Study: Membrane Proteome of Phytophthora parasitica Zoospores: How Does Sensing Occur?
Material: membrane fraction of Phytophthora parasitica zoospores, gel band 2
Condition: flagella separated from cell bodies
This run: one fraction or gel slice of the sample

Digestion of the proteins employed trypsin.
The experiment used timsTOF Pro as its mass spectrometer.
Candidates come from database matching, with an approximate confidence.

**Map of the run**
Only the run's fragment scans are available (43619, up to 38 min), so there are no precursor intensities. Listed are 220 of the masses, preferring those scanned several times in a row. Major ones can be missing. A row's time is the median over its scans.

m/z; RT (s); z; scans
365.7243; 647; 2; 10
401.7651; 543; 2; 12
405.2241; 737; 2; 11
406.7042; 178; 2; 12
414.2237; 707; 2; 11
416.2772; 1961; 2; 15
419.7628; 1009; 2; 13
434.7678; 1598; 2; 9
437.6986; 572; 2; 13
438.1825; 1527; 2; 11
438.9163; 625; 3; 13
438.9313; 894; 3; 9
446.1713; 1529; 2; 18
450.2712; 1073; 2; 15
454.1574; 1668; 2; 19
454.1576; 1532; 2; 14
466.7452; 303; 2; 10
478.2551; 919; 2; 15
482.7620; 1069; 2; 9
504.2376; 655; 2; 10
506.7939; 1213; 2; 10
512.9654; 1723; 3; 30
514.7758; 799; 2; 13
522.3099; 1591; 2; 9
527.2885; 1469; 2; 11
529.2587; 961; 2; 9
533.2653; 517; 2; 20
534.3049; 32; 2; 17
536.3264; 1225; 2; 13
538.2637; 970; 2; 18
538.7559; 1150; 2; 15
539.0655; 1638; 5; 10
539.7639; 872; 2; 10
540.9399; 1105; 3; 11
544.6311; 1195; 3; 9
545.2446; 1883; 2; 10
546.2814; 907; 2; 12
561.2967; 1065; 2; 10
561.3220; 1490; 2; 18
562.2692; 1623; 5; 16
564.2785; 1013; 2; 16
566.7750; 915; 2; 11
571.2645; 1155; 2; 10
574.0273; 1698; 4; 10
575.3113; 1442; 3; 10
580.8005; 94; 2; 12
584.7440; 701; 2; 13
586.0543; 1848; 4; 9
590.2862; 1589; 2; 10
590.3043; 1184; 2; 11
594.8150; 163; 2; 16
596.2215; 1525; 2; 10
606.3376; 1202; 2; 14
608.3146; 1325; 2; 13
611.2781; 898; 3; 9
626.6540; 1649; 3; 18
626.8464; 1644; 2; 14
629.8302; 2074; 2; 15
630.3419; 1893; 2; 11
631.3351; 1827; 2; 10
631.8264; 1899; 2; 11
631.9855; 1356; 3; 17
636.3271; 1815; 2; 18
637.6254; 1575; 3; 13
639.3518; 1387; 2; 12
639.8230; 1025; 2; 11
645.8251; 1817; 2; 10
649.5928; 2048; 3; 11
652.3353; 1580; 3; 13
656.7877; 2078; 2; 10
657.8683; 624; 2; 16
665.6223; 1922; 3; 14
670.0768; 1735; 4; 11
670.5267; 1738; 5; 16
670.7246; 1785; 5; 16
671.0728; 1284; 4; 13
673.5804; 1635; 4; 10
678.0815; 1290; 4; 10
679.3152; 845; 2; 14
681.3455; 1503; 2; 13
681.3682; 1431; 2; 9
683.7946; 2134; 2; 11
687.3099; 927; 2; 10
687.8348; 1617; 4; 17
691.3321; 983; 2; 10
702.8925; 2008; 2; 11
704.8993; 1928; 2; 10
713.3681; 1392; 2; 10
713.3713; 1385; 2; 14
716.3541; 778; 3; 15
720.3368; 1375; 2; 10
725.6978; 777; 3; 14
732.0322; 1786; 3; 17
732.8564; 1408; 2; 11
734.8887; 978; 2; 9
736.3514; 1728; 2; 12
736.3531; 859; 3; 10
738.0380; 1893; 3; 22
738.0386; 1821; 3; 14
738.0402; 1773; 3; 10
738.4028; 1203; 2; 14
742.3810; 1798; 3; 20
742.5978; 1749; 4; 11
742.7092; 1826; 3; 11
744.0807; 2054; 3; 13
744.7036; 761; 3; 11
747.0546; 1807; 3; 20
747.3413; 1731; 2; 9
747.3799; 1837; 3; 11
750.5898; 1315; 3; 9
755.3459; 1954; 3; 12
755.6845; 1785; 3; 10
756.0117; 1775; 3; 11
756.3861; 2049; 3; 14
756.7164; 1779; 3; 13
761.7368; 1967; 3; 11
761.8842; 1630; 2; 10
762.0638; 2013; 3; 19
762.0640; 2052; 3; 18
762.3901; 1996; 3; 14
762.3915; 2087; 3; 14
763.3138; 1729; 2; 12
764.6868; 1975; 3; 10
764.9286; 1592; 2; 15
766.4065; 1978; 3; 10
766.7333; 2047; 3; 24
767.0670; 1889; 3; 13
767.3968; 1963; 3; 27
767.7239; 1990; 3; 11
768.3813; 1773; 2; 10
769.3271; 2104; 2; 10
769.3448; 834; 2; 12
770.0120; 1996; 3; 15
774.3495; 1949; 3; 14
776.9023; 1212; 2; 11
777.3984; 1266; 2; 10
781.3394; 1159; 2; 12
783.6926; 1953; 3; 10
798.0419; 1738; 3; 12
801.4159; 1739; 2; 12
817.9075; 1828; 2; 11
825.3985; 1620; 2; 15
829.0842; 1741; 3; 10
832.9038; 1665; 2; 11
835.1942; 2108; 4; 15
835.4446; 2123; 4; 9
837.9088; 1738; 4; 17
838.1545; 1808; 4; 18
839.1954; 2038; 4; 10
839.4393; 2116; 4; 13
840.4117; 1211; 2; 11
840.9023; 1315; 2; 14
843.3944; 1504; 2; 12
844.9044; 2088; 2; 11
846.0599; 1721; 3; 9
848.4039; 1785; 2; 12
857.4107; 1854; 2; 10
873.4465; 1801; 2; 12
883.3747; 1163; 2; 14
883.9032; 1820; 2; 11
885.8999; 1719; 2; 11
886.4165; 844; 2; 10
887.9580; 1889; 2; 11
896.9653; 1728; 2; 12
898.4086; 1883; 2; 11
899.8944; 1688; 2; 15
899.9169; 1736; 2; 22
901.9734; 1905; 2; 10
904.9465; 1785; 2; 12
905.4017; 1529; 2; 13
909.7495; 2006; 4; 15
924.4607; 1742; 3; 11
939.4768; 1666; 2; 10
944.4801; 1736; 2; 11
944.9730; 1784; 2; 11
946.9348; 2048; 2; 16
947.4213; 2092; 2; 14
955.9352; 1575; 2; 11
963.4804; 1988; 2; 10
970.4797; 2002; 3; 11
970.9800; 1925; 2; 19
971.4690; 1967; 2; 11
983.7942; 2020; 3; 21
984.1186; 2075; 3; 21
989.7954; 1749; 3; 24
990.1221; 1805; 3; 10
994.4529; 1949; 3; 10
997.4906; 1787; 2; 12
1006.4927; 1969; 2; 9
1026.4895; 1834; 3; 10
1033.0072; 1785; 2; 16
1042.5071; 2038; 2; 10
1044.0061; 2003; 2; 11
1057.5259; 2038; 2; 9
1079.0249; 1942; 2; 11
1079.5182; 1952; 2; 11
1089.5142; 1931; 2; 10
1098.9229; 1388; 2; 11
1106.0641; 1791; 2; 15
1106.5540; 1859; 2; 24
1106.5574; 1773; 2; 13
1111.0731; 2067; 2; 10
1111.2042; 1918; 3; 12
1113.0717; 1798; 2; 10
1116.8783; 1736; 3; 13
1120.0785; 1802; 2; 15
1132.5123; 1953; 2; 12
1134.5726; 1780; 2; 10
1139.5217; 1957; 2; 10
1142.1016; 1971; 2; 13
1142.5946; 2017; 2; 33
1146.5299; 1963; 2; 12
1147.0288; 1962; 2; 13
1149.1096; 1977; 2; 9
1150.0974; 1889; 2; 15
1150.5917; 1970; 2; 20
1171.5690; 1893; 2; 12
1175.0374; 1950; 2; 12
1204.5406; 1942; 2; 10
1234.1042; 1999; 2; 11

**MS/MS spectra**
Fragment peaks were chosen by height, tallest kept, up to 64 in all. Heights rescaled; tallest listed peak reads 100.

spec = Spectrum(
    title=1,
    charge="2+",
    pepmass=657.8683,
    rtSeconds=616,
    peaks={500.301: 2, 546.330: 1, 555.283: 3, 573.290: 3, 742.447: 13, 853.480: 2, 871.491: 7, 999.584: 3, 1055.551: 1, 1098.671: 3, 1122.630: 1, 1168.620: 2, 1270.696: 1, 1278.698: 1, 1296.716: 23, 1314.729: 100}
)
Best hit: ESVKEPVQTGLK
Est. probability: 99%
From: ATP synthase subunit alpha (atp1, A0A222AK68)
Peak assignments: 1314.729 parent, 742.447 y7, 871.491 y8, 1098.671 y10, 999.584 y9, 573.290 b5, 555.283 b5-H2O, 853.480 y8-H2O, 1168.620 b11, 500.301 y9++, 546.330 y5, 1055.551 b10

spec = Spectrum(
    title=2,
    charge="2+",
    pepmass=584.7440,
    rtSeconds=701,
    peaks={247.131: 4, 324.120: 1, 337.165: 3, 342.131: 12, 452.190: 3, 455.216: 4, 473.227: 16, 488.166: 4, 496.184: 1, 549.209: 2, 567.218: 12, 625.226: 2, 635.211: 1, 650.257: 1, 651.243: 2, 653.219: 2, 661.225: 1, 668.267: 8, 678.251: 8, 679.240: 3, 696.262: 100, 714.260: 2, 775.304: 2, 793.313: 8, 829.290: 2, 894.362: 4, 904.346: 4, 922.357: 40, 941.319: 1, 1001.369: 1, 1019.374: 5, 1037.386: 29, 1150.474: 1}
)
Best hit: AHQDDEPEDL
Est. probability: 99%
From: Uncharacterized protein (AM587_10017260, W2L534)
Peak assignments: 696.262 b6, 922.357 b8, 1037.386 b9, 473.227 y4, 342.131 internal DEP, 567.218 b5, 678.251 b6-H2O, 793.313 b7, 668.267 a6, 1019.374 b9-H2O, 904.346 b8-H2O, 455.216 y4-H2O, 488.166 internal QDDE, 894.362 a8, 247.131 y2, 452.190 b4, 679.240 b6-NH3, 337.165 b3, 549.209 b5-H2O, 775.304 b7-H2O, 496.184 internal HQDD, 324.120 internal DEP-H2O

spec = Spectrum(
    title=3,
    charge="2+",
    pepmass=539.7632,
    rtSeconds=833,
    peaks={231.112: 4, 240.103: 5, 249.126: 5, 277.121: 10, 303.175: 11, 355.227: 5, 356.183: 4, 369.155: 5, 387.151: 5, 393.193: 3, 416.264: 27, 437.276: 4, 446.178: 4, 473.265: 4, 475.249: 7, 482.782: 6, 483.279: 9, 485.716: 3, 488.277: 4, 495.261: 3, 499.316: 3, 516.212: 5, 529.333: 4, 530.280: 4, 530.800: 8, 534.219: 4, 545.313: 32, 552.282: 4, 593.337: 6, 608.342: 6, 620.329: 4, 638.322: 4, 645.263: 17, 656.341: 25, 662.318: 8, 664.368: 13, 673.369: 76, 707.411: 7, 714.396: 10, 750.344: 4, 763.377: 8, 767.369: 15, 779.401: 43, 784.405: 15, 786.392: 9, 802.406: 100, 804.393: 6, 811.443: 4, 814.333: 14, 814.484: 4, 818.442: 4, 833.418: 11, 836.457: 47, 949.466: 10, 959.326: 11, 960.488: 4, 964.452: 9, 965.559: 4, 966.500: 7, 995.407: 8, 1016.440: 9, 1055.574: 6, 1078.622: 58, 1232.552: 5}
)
Best hit: EFEQELQR
Est. probability: 99%
From: Uncharacterized protein (L914_15921, W2MME6)
Peak assignments: 802.406 y6, 673.369 y5, 545.313 y4, 416.264 y3, 656.341 y5-NH3, 645.263 b5-H2O, 784.405 y6-H2O, 303.175 y2, 277.121 b2, 949.466 y7, 475.249 y7++, 387.151 internal EQE, 249.126 a2, 516.212 b4-H2O, 534.219 b4, 393.193 y6-NH3++

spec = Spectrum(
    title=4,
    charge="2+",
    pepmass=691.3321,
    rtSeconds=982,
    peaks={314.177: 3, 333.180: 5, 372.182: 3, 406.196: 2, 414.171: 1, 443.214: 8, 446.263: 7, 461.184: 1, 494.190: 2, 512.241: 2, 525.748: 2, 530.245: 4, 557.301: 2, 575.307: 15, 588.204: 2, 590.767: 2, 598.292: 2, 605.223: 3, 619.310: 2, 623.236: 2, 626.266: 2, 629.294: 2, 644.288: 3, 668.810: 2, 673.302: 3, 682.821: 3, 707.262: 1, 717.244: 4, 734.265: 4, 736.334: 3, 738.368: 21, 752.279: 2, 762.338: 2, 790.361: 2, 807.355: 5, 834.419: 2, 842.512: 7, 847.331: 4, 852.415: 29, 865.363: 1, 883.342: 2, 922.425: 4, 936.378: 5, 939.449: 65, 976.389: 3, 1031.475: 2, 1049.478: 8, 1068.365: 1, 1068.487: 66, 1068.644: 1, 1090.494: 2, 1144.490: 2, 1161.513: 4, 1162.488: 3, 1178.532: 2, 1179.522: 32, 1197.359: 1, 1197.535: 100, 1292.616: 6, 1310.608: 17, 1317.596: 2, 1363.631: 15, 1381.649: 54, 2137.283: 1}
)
Best hit: ALEESNYELEGK
Est. probability: 99%
Peak assignments: 1197.535 y10, 1068.487 y9, 939.449 y8, 1381.649 parent, 1179.522 y10-H2O, 852.415 y7, 738.368 y6, 1310.608 y11, 575.307 y5, 443.214 b4, 1049.478 b9, 446.263 y4, 1292.616 y11-H2O, 936.378 b8, 807.355 b7, 333.180 y3, 1161.513 b10-NH3, 530.245 b5, 922.425 y8-NH3, 644.288 b6, 314.177 b3, 682.821 parent-NH3++, 557.301 y5-H2O, 512.241 b5-H2O, 1178.532 b10, 525.748 y9-H2O++, 1031.475 b9-H2O, 494.190 internal ESNY, 406.196 internal YEL, 626.266 b6-H2O

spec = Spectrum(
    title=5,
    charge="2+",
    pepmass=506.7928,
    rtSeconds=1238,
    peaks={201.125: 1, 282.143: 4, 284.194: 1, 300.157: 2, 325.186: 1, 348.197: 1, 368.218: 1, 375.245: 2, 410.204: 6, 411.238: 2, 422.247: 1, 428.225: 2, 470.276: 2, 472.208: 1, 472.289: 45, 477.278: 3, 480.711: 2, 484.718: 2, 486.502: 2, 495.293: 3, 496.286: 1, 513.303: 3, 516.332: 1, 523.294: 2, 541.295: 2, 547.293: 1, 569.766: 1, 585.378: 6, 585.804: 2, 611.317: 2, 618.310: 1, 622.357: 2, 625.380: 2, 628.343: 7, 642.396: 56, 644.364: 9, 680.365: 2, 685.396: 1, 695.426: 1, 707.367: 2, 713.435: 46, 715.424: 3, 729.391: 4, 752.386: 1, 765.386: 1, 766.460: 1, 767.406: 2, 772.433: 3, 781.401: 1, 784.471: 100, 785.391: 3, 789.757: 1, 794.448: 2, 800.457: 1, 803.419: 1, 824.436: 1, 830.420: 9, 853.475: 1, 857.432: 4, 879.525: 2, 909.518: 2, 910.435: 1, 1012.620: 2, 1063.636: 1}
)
Best hit: EVAAGIPLSR
Est. probability: 99%
From: palmitoyl-protein hydrolase (L915_03242, W2HG95)
Peak assignments: 784.471 y8, 642.396 y6, 713.435 y7, 472.289 y4, 410.204 b5-H2O, 585.378 y5, 282.143 b3-H2O, 513.303 a6, 300.157 b3, 541.295 b6, 523.294 b6-H2O, 695.426 y7-H2O, 201.125 a2, 766.460 y8-H2O

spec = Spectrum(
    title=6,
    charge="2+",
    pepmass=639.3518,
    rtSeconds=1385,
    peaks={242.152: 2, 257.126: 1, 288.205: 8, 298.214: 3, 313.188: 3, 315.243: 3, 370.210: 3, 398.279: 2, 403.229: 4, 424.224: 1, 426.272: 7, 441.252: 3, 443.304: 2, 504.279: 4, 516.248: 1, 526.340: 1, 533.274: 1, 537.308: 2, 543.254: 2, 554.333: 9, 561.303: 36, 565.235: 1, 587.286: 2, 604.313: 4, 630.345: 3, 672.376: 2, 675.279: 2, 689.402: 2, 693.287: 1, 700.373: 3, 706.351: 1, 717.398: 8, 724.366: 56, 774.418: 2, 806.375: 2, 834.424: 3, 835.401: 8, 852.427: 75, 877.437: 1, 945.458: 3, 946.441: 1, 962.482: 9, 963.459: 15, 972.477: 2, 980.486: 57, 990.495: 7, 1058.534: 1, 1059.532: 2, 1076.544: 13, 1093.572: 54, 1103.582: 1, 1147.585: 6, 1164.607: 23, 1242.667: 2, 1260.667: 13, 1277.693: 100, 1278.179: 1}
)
Best hit: IALQQYGTDIR
Est. probability: 99%
From: Proactivator polypeptide (AM587_10016984, A0A0W8C800)
Peak assignments: 1277.693 parent, 852.427 y7, 980.486 y8, 724.366 y6, 1093.572 y9, 561.303 y5, 1164.607 y10, 963.459 y8-NH3, 1076.544 y9-NH3, 962.482 y8-H2O, 554.333 b5, 288.205 y2, 717.398 b6, 835.401 y7-NH3, 426.272 b4, 990.495 b9, 1147.585 y10-NH3, 403.229 y3, 504.279 y4, 298.214 b3, 630.345 parent-H2O++, 370.210 internal LQQ, 313.188 internal ALQ, 700.373 b6-NH3, 242.152 internal LQ, 689.402 a6, 537.308 b5-NH3, 774.418 b7, 398.279 a4, 972.477 b9-H2O, 526.340 a5, 257.126 internal QQ, 1103.582 b10, 533.274 internal LQQY, 706.351 y6-H2O

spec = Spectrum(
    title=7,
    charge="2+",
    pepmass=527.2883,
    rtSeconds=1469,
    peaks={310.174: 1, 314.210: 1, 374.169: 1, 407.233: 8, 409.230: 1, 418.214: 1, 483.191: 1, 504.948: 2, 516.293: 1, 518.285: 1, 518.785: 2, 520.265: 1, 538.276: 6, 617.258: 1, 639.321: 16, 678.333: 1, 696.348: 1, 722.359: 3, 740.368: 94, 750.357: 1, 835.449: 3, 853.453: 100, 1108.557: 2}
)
Best hit: SLITTMPYK
Est. probability: 99%
From: Cytochrome b-c1 complex subunit 8 (L915_10243, W2GR74)
Peak assignments: 853.453 y7, 740.368 y6, 639.321 y5, 407.233 y3, 538.276 y4, 722.359 y6-H2O, 835.449 y7-H2O, 518.785 parent-NH3++, 310.174 y2, 518.285 parent-H2O++, 520.265 y4-H2O, 314.210 b3

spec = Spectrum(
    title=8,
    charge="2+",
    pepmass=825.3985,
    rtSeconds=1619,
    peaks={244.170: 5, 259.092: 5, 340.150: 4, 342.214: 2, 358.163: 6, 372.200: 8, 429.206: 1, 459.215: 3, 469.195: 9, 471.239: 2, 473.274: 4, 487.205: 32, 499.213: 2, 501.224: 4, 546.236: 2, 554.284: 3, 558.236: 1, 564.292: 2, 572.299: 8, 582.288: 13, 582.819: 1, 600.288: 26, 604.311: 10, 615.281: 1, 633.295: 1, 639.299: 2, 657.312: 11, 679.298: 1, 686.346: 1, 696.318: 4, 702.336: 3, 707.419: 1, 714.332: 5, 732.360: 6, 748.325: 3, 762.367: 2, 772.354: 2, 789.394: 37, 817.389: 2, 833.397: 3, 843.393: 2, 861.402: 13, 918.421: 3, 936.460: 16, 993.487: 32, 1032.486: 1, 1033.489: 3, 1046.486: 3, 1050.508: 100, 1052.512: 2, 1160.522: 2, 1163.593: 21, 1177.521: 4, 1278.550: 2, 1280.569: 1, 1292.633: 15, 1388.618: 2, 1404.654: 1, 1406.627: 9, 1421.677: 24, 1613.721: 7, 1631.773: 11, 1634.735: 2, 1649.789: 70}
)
Best hit: EVEEIGGFGQMTQPK
Est. probability: 99%
From: ATP synthase F1, delta subunit (AM587_10004039, W2HKT2)
Peak assignments: 1050.508 y10, 1649.789 parent, 789.394 y7, 993.487 y9, 487.205 b4, 600.288 b5, 1421.677 y13, 1163.593 y11, 936.460 y8, 1292.633 y12, 861.402 b8, 657.312 b6, 604.311 y5, 469.195 b4-H2O, 1406.627 b13, 358.163 b3, 714.332 b7, 244.170 y2, 259.092 internal EE, 340.150 b3-H2O, 473.274 y4, 1177.521 b11, 696.318 b7-H2O, 918.421 b9, 702.336 y13-H2O++, 1046.486 b10, 1033.489 y10-NH3, 1388.618 b13-H2O, 843.393 b8-H2O, 639.299 b6-H2O, 1278.550 b12, 1404.654 y13-NH3, 1032.486 y10-H2O

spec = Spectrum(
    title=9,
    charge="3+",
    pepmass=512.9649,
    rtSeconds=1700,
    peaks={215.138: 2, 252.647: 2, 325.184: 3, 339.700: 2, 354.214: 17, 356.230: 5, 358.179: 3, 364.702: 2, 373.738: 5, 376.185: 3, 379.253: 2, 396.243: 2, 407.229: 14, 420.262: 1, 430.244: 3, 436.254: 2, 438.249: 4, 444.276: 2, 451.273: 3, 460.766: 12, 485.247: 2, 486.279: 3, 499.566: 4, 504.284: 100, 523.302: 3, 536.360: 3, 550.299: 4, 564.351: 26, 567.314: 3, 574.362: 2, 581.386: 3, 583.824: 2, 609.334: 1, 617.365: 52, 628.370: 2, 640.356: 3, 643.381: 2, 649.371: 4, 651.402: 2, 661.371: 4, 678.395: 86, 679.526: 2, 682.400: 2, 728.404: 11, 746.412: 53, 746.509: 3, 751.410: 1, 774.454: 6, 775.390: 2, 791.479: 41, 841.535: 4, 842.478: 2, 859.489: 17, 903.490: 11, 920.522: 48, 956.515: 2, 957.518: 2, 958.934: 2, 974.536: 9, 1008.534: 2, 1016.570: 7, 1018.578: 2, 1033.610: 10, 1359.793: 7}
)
Best hit: KGPAPLNLEIPPYK
Est. probability: 99%
From: Cytochrome b-c1 complex subunit Rieske, mitochondrial (AM587_10011233, W2M1B7)
Peak assignments: 504.284 y4, 678.395 b7, 746.412 y6, 617.365 y5, 920.522 b9, 791.479 b8, 564.351 b6, 859.489 y7, 354.214 b4, 407.229 y3, 460.766 b9++, 903.490 b9-NH3, 728.404 y6-H2O, 1033.610 b10, 1016.570 b10-NH3, 774.454 b8-NH3, 661.371 b7-NH3, 536.360 a6, 451.273 b5, 567.314 internal PLNLE, 358.179 internal PPY, 430.244 y7++, 396.243 b8++, 364.702 y6-H2O++, 339.700 b7++, 842.478 y7-NH3, 583.824 y10-NH3++, 957.518 y8-NH3 isotope, 956.515 y8-NH3, 252.647 y4++

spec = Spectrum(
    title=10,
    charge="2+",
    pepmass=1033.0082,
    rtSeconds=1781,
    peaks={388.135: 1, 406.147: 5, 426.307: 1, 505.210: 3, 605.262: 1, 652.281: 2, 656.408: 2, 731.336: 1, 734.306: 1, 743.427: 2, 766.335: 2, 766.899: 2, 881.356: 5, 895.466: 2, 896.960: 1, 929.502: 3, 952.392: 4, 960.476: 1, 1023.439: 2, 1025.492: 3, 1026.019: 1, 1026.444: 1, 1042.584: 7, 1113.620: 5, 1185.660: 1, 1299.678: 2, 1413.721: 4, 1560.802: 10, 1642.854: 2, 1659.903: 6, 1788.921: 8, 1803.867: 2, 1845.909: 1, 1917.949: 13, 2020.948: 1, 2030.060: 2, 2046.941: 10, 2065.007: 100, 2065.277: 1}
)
Best hit: KVVVTESGELAADNFVEEE
Est. probability: 99%
From: Peptidyl-prolyl cis-trans isomerase (CyPB, D7F1I0)
Peak assignments: 2065.007 parent, 1917.949 b18, 1560.802 b15, 1788.921 b17, 1042.584 b10, 1113.620 b11, 881.356 y7, 406.147 y3, 1413.721 b14, 952.392 y8, 505.210 y4, 929.502 b9, 1023.439 y9, 656.408 b6, 1642.854 b16-NH3, 766.335 y6, 743.427 b7, 1299.678 b13, 652.281 y5, 388.135 y3-H2O, 426.307 b4

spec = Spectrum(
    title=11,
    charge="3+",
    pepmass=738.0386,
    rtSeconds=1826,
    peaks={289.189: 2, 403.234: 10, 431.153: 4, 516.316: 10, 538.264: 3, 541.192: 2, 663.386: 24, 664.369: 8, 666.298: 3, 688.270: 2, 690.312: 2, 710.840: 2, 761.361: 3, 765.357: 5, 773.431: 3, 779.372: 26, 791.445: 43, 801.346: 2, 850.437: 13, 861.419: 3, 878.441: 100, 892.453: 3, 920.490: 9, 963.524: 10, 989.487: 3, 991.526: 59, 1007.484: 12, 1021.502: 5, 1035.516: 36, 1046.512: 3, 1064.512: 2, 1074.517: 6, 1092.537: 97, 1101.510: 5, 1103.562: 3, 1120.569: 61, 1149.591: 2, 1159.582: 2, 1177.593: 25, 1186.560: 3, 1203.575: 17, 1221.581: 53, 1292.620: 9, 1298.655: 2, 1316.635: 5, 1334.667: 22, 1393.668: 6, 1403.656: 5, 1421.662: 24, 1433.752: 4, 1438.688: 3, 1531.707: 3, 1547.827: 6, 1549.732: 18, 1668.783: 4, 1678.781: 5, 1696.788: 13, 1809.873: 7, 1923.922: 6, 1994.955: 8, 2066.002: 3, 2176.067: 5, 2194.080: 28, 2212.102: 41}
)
Best hit: LGEHNIDVLEGN[Deamidated]EQFINAAK
Est. probability: 99%
From: Trypsin (P00761, Sus scrofa), a common contaminant
Peak assignments: 878.441 b8, 1092.537 y10, 1120.569 b10, 991.526 b9, 1221.581 y11, 791.445 y7, 2212.102 parent, 1035.516 y9, 779.372 b7, 1177.593 b11, 663.386 y6, 1421.662 b13, 1334.667 y12, 1549.732 b14, 1203.575 y11-H2O, 1696.788 b15, 516.316 y5, 403.234 y4, 920.490 y8, 1292.620 b12, 1994.955 b18, 1809.873 b16, 1923.922 b17, 1393.668 a13, 1021.502 y18++, 1678.781 b15-H2O, 1403.656 b13-H2O, 2066.002 b19, 538.264 y10-NH3++, 761.361 b7-H2O, 861.419 b8-NH3, 1531.707 b14-H2O, 289.189 y3, 1149.591 a11, 1159.582 b11-H2O

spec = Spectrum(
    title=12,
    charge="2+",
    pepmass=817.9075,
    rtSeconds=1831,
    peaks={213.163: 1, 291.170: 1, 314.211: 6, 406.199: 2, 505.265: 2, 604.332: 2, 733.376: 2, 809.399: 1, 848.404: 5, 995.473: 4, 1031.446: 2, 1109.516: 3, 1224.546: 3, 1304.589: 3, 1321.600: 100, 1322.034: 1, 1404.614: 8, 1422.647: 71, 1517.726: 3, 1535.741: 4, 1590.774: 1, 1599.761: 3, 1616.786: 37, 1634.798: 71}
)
Best hit: VLTPDNFDEVVDGSK
Est. probability: 99%
From: protein disulfide-isomerase (L916_06093, W2JAB3)
Peak assignments: 1321.600 y12, 1422.647 y13, 1634.798 parent, 314.211 b3, 848.404 y8, 1535.741 y14, 995.473 y9, 1109.516 y10, 1517.726 y14-H2O, 1224.546 y11, 1304.589 y12-NH3, 406.199 y4, 505.265 y5, 733.376 y7, 604.332 y6, 213.163 b2, 809.399 parent-NH3++, 291.170 y3

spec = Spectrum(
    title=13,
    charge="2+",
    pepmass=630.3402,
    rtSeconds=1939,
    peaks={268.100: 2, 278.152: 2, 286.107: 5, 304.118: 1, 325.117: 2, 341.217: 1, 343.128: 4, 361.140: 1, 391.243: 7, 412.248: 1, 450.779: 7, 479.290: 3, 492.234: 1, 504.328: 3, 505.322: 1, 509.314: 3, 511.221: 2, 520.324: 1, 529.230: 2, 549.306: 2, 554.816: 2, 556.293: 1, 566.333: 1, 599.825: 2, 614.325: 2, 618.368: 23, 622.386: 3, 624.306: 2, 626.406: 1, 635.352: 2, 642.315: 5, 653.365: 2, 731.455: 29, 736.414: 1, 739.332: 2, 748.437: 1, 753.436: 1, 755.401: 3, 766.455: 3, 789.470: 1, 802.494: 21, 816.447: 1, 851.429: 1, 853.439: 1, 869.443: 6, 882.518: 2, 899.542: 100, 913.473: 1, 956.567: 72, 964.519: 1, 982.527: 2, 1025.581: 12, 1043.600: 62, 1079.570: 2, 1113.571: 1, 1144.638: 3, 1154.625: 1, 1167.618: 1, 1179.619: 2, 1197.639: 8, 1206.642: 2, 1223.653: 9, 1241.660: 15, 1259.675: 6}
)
Best hit: DTSGPALNILMK
Est. probability: 99%
From: H(+)-exporting diphosphatase (AM588_10003207, A0A0W8D627)
Peak assignments: 899.542 y8, 956.567 y9, 1043.600 y10, 731.455 y6, 618.368 y5, 802.494 y7, 1025.581 y10-H2O, 391.243 y3, 1259.675 parent, 869.443 b9, 286.107 b3-H2O, 642.315 b7, 343.128 b4-H2O, 1144.638 y11, 504.328 y4, 509.314 internal PALNI, 982.527 b10, 529.230 b6, 278.152 y2, 624.306 b7-H2O, 739.332 b8-NH3, 511.221 b6-H2O, 882.518 y8-NH3, 361.140 b4, 1113.571 b11, 304.118 b3, 851.429 b9-H2O, 964.519 b10-H2O

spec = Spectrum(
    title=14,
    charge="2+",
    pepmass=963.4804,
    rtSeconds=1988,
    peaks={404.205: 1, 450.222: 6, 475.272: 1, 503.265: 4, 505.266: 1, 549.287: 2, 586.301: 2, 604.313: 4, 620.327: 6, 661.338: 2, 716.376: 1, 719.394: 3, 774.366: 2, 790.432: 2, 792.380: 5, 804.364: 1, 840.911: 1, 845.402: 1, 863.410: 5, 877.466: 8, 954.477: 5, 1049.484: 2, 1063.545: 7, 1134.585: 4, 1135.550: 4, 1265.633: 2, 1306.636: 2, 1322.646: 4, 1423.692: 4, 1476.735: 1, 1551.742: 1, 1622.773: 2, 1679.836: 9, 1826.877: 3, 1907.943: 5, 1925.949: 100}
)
Best hit: VFGAGATGMAWSAVAVSESK
Est. probability: 99%
From: Uncharacterized protein (AM587_10004340, A0A0W8CW84)
Peak assignments: 1925.949 parent, 1679.836 y18, 877.466 y9, 1063.545 y10, 620.327 y6, 450.222 y4, 792.380 b9, 863.410 b10, 954.477 parent-H2O++, 1322.646 y13, 1134.585 y11, 604.313 b7, 503.265 b6, 1423.692 y14, 1826.877 y19, 719.394 y7, 1049.484 b11, 661.338 b8, 1622.773 y17, 774.366 b9-H2O, 790.432 y8, 1306.636 b14, 549.287 y5, 1265.633 y12, 586.301 b7-H2O, 1476.735 b16, 1551.742 y16, 845.402 b10-H2O

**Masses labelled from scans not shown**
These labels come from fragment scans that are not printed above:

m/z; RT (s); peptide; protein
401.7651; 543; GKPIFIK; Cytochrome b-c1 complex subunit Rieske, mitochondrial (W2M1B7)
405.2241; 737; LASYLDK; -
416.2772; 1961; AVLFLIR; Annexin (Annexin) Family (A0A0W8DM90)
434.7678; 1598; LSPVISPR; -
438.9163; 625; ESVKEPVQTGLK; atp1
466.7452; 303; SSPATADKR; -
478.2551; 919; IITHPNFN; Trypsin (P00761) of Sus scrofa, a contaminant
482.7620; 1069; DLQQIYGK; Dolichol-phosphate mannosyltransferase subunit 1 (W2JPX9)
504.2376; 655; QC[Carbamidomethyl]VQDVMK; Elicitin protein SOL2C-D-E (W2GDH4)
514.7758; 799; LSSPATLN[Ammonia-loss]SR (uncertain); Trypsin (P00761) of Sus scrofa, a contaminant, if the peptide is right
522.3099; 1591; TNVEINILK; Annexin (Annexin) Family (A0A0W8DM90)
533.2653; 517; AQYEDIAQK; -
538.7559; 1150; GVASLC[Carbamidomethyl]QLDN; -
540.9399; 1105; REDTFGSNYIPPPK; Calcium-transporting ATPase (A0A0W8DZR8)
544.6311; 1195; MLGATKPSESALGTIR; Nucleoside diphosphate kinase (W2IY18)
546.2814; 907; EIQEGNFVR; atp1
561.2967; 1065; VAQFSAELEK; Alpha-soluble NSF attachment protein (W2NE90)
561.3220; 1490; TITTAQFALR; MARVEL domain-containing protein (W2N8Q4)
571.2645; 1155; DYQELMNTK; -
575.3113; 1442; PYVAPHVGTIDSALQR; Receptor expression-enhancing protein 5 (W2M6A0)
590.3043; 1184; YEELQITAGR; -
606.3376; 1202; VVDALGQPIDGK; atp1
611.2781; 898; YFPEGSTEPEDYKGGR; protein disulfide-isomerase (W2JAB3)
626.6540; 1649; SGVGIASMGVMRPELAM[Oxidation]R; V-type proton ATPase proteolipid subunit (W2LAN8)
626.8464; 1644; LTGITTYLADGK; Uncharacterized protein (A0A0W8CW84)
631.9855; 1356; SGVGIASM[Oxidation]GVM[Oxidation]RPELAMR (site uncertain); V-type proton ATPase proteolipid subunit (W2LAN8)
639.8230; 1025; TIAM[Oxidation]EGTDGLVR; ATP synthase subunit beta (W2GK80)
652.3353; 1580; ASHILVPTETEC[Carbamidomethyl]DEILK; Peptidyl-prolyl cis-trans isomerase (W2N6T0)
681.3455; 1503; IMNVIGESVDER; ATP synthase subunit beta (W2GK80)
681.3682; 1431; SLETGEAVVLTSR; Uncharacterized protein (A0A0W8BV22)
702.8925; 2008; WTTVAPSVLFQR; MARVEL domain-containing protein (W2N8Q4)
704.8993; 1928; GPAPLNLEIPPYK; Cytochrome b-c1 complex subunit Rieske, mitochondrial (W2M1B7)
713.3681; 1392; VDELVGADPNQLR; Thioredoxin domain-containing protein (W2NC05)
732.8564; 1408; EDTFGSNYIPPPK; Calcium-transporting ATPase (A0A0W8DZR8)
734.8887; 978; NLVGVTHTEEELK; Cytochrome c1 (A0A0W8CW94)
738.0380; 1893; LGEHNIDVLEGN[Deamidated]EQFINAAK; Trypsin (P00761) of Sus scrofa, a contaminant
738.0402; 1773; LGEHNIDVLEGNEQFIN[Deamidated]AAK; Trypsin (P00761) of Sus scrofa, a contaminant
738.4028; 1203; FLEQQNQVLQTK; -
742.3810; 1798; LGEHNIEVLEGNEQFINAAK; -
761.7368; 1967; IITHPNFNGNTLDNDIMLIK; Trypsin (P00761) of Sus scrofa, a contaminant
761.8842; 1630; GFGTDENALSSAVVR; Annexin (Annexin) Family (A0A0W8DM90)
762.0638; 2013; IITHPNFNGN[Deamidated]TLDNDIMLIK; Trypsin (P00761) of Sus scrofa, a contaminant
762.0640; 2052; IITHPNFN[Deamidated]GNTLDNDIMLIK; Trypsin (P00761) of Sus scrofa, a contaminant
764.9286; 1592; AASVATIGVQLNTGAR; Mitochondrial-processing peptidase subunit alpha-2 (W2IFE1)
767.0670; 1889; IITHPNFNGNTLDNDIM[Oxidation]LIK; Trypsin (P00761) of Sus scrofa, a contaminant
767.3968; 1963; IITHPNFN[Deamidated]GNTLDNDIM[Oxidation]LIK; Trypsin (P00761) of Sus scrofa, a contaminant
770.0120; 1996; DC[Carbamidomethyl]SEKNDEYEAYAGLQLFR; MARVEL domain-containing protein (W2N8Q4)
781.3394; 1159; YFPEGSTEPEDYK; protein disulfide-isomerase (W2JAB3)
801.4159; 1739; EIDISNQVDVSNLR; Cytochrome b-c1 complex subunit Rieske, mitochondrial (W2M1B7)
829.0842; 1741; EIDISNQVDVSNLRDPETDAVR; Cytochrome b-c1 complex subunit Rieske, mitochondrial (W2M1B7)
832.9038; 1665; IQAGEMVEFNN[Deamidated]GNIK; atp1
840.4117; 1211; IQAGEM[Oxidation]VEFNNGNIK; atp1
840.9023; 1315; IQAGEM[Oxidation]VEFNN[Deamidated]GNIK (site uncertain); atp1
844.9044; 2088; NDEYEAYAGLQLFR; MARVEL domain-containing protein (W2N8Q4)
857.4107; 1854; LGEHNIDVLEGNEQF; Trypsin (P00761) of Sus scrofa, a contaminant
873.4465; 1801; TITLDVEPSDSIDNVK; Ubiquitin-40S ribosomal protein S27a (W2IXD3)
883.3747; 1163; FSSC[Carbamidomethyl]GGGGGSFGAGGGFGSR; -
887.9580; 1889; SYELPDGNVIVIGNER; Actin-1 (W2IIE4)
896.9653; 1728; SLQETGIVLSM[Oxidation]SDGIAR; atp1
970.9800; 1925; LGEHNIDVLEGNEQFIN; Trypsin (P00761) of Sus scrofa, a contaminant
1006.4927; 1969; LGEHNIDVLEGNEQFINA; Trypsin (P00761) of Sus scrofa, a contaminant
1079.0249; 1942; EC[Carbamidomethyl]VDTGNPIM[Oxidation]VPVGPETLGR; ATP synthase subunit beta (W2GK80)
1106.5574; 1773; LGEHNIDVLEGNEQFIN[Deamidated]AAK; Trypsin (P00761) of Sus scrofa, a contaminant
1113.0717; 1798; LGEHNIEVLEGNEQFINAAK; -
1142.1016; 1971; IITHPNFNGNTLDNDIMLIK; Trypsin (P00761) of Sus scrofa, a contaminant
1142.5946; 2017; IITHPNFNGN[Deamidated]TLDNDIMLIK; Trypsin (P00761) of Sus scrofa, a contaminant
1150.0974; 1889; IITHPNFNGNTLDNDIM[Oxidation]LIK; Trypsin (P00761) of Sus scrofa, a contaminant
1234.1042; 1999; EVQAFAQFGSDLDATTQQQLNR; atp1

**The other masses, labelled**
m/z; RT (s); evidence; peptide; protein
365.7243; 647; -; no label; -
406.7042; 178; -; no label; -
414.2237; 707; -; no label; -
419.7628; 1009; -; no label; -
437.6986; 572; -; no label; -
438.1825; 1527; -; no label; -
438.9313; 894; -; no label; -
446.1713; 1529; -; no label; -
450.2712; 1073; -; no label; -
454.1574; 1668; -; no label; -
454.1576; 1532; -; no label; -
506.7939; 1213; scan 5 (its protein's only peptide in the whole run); EVAAGIPLSR; palmitoyl-protein hydrolase (W2HG95) (rests on one peptide)
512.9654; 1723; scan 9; KGPAPLNLEIPPYK; Cytochrome b-c1 complex subunit Rieske, mitochondrial (W2M1B7)
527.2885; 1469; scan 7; SLITTMPYK; Cytochrome b-c1 complex subunit 8 (W2GR74)
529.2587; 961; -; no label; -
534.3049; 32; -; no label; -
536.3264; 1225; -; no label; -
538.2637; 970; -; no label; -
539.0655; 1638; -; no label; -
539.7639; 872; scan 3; EFEQELQR; Uncharacterized protein (W2MME6)
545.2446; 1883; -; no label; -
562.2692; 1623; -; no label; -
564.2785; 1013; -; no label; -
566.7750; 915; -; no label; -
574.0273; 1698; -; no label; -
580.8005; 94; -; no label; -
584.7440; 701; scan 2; AHQDDEPEDL; Uncharacterized protein (W2L534)
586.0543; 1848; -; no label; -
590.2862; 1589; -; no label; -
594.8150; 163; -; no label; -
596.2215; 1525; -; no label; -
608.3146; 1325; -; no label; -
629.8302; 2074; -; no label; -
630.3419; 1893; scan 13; DTSGPALNILMK; H(+)-exporting diphosphatase (A0A0W8D627)
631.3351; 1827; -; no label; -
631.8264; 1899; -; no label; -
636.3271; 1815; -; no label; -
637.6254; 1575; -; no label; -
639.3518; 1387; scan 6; IALQQYGTDIR; Proactivator polypeptide (A0A0W8C800)
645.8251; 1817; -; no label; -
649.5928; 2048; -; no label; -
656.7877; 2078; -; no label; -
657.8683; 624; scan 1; ESVKEPVQTGLK; atp1
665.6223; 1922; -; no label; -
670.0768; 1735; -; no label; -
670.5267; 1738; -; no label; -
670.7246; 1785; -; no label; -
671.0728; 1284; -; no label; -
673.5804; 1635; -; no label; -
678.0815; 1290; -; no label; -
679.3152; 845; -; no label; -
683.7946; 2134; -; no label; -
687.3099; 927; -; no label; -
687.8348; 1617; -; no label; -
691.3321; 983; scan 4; ALEESNYELEGK; -
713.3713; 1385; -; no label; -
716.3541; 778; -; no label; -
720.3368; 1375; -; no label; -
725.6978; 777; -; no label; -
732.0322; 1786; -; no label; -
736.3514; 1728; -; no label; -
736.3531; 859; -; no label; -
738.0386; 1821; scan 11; LGEHNIDVLEGN[Deamidated]EQFINAAK; Trypsin (P00761) of Sus scrofa, a contaminant
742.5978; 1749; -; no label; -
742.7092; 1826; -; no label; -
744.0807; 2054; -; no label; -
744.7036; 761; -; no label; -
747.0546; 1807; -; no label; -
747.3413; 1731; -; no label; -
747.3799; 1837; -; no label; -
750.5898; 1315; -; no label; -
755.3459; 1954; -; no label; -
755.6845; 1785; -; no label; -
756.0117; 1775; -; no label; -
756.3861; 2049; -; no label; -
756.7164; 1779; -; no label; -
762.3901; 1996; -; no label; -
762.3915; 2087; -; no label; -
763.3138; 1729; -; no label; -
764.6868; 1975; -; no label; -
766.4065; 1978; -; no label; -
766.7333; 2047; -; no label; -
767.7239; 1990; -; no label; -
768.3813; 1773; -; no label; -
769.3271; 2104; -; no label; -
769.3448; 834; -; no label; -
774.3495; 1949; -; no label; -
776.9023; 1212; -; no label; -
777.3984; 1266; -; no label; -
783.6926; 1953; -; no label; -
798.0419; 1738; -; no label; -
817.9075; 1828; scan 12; VLTPDNFDEVVDGSK; protein disulfide-isomerase (W2JAB3)
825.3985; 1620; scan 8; EVEEIGGFGQMTQPK; ATP synthase F1, delta subunit (W2HKT2)
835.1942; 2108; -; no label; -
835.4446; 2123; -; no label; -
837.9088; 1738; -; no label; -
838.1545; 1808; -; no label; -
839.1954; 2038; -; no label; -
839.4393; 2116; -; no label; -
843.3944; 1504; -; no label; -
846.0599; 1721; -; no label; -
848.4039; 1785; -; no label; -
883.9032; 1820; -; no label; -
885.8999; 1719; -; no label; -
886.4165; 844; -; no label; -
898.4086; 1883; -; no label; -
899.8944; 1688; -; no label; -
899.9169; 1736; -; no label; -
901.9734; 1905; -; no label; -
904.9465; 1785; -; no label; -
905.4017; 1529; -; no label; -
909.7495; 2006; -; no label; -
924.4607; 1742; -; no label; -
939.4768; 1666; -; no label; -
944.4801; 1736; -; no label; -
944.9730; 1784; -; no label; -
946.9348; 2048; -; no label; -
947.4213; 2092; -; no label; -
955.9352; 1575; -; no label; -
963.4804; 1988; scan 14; VFGAGATGMAWSAVAVSESK; Uncharacterized protein (A0A0W8CW84)
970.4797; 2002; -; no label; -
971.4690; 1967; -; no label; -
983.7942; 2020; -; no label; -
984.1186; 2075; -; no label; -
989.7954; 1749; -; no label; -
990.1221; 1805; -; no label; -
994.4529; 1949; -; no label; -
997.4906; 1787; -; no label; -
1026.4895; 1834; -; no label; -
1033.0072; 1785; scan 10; KVVVTESGELAADNFVEEE; CyPB
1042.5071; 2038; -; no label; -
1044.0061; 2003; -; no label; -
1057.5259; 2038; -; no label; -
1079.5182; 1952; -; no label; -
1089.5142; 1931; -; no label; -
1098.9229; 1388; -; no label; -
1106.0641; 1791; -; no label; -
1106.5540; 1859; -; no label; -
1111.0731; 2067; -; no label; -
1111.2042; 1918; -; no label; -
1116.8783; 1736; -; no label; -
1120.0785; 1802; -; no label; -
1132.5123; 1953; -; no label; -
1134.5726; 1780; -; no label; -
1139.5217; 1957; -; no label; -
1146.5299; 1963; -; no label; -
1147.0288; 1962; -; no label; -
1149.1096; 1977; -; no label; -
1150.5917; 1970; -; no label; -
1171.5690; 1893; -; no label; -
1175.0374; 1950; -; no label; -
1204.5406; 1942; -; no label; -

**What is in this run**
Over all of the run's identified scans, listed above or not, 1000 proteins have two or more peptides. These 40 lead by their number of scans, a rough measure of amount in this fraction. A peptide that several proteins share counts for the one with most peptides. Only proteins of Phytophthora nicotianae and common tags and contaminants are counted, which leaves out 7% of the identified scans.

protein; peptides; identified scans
Trypsin (P00761, Sus scrofa), a common contaminant; 73; 774
ATP synthase subunit alpha (atp1, A0A222AK68); 61; 317
ATP synthase subunit beta (AM587_10013144, W2GK80); 50; 218
Uncharacterized protein (AM587_10004340, A0A0W8CW84); 79; 202
mitochondrial processing peptidase (AM587_10010230, W2LCI8); 61; 190
MARVEL domain-containing protein (L914_10627, W2N8Q4); 41; 183
Cytochrome b-c1 complex subunit Rieske, mitochondrial (AM587_10011233, W2M1B7); 27; 160
protein disulfide-isomerase (L916_06093, W2JAB3); 26; 115
G-protein alpha subunit 1 (AM587_10017707, A0A0W8AZ82); 31; 101
Mitochondrial-processing peptidase subunit alpha-2 (AM587_10016990, W2IFE1); 29; 100
Annexin (Annexin) Family (AM588_10000439, A0A0W8CFB9); 30; 93
Proactivator polypeptide (AM587_10016984, A0A0W8C800); 24; 89
Annexin (Annexin) Family (AM587_10006581, A0A0W8DM90); 30; 88
Ras GTP-binding protein YPT1 (AM587_10017459, W2MVW7); 17; 80
Calcium-transporting ATPase (AM587_10007130, A0A0W8DZR8); 30; 76
Luminal-binding protein (L914_04062, W2LNS6); 26; 71
ATP synthase F1, delta subunit (AM587_10004039, W2HKT2); 19; 70
Protein disulfide-isomerase (L915_20410, W2HVF7); 25; 69
Cation-transporting P-type ATPase N-terminal domain-containing protein (L916_05273, W2JFA5); 36; 68
Actin-1 (L914_14321, W2IIE4); 24; 68
Uncharacterized protein (AM587_10008044, A0A0W8BV22); 25; 67
ADP-ribosylation factor (AM587_10016134, A0A0W8BJK9); 16; 67
Nucleoside diphosphate kinase (AM587_10009963, W2IY18); 12; 67
Succinate dehydrogenase [ubiquinone] flavoprotein subunit, mitochondrial (L917_00156, W2M498); 24; 65
Guanine nucleotide-binding protein subunit beta (L916_20344, W2HXC8); 17; 64
Cytochrome c1 (AM587_10009228, A0A0W8CW94); 18; 63
Uncharacterized protein (L914_17635, W2MGI8); 31; 62
H(+)-exporting diphosphatase (AM588_10003207, A0A0W8D627); 21; 61
Tubulin alpha chain (AM588_10004320, A0A0W8DC56); 27; 60
Cytochrome b-c1 complex subunit 6 (L914_10641, W2IU60); 8; 60
Tubulin beta chain (AM587_10007958, W2III5); 20; 59
Peptidase C1A papain C-terminal domain-containing protein (L917_10703, W2KZW9); 17; 59
V-type proton ATPase proteolipid subunit (AM587_10011802, W2LAN8); 15; 59
Uncharacterized protein (L914_16212, W2MLH1); 26; 57
Flavohemoprotein (AM588_10007894, A0A0W8DFR4); 20; 57
Alpha-mannosidase (L917_08049, W2L8Z6); 23; 52
Uncharacterized protein (AM587_10017768, A0A0W8BZQ0); 13; 52
Lipase (AM587_10003767, W2GWB4); 24; 51
Ca2:Cation Antiporter (CaCA) Family (AM587_10002516, W2MDT9); 19; 47
Vacuolar proton pump subunit B (L914_09326, W2GS66); 19; 47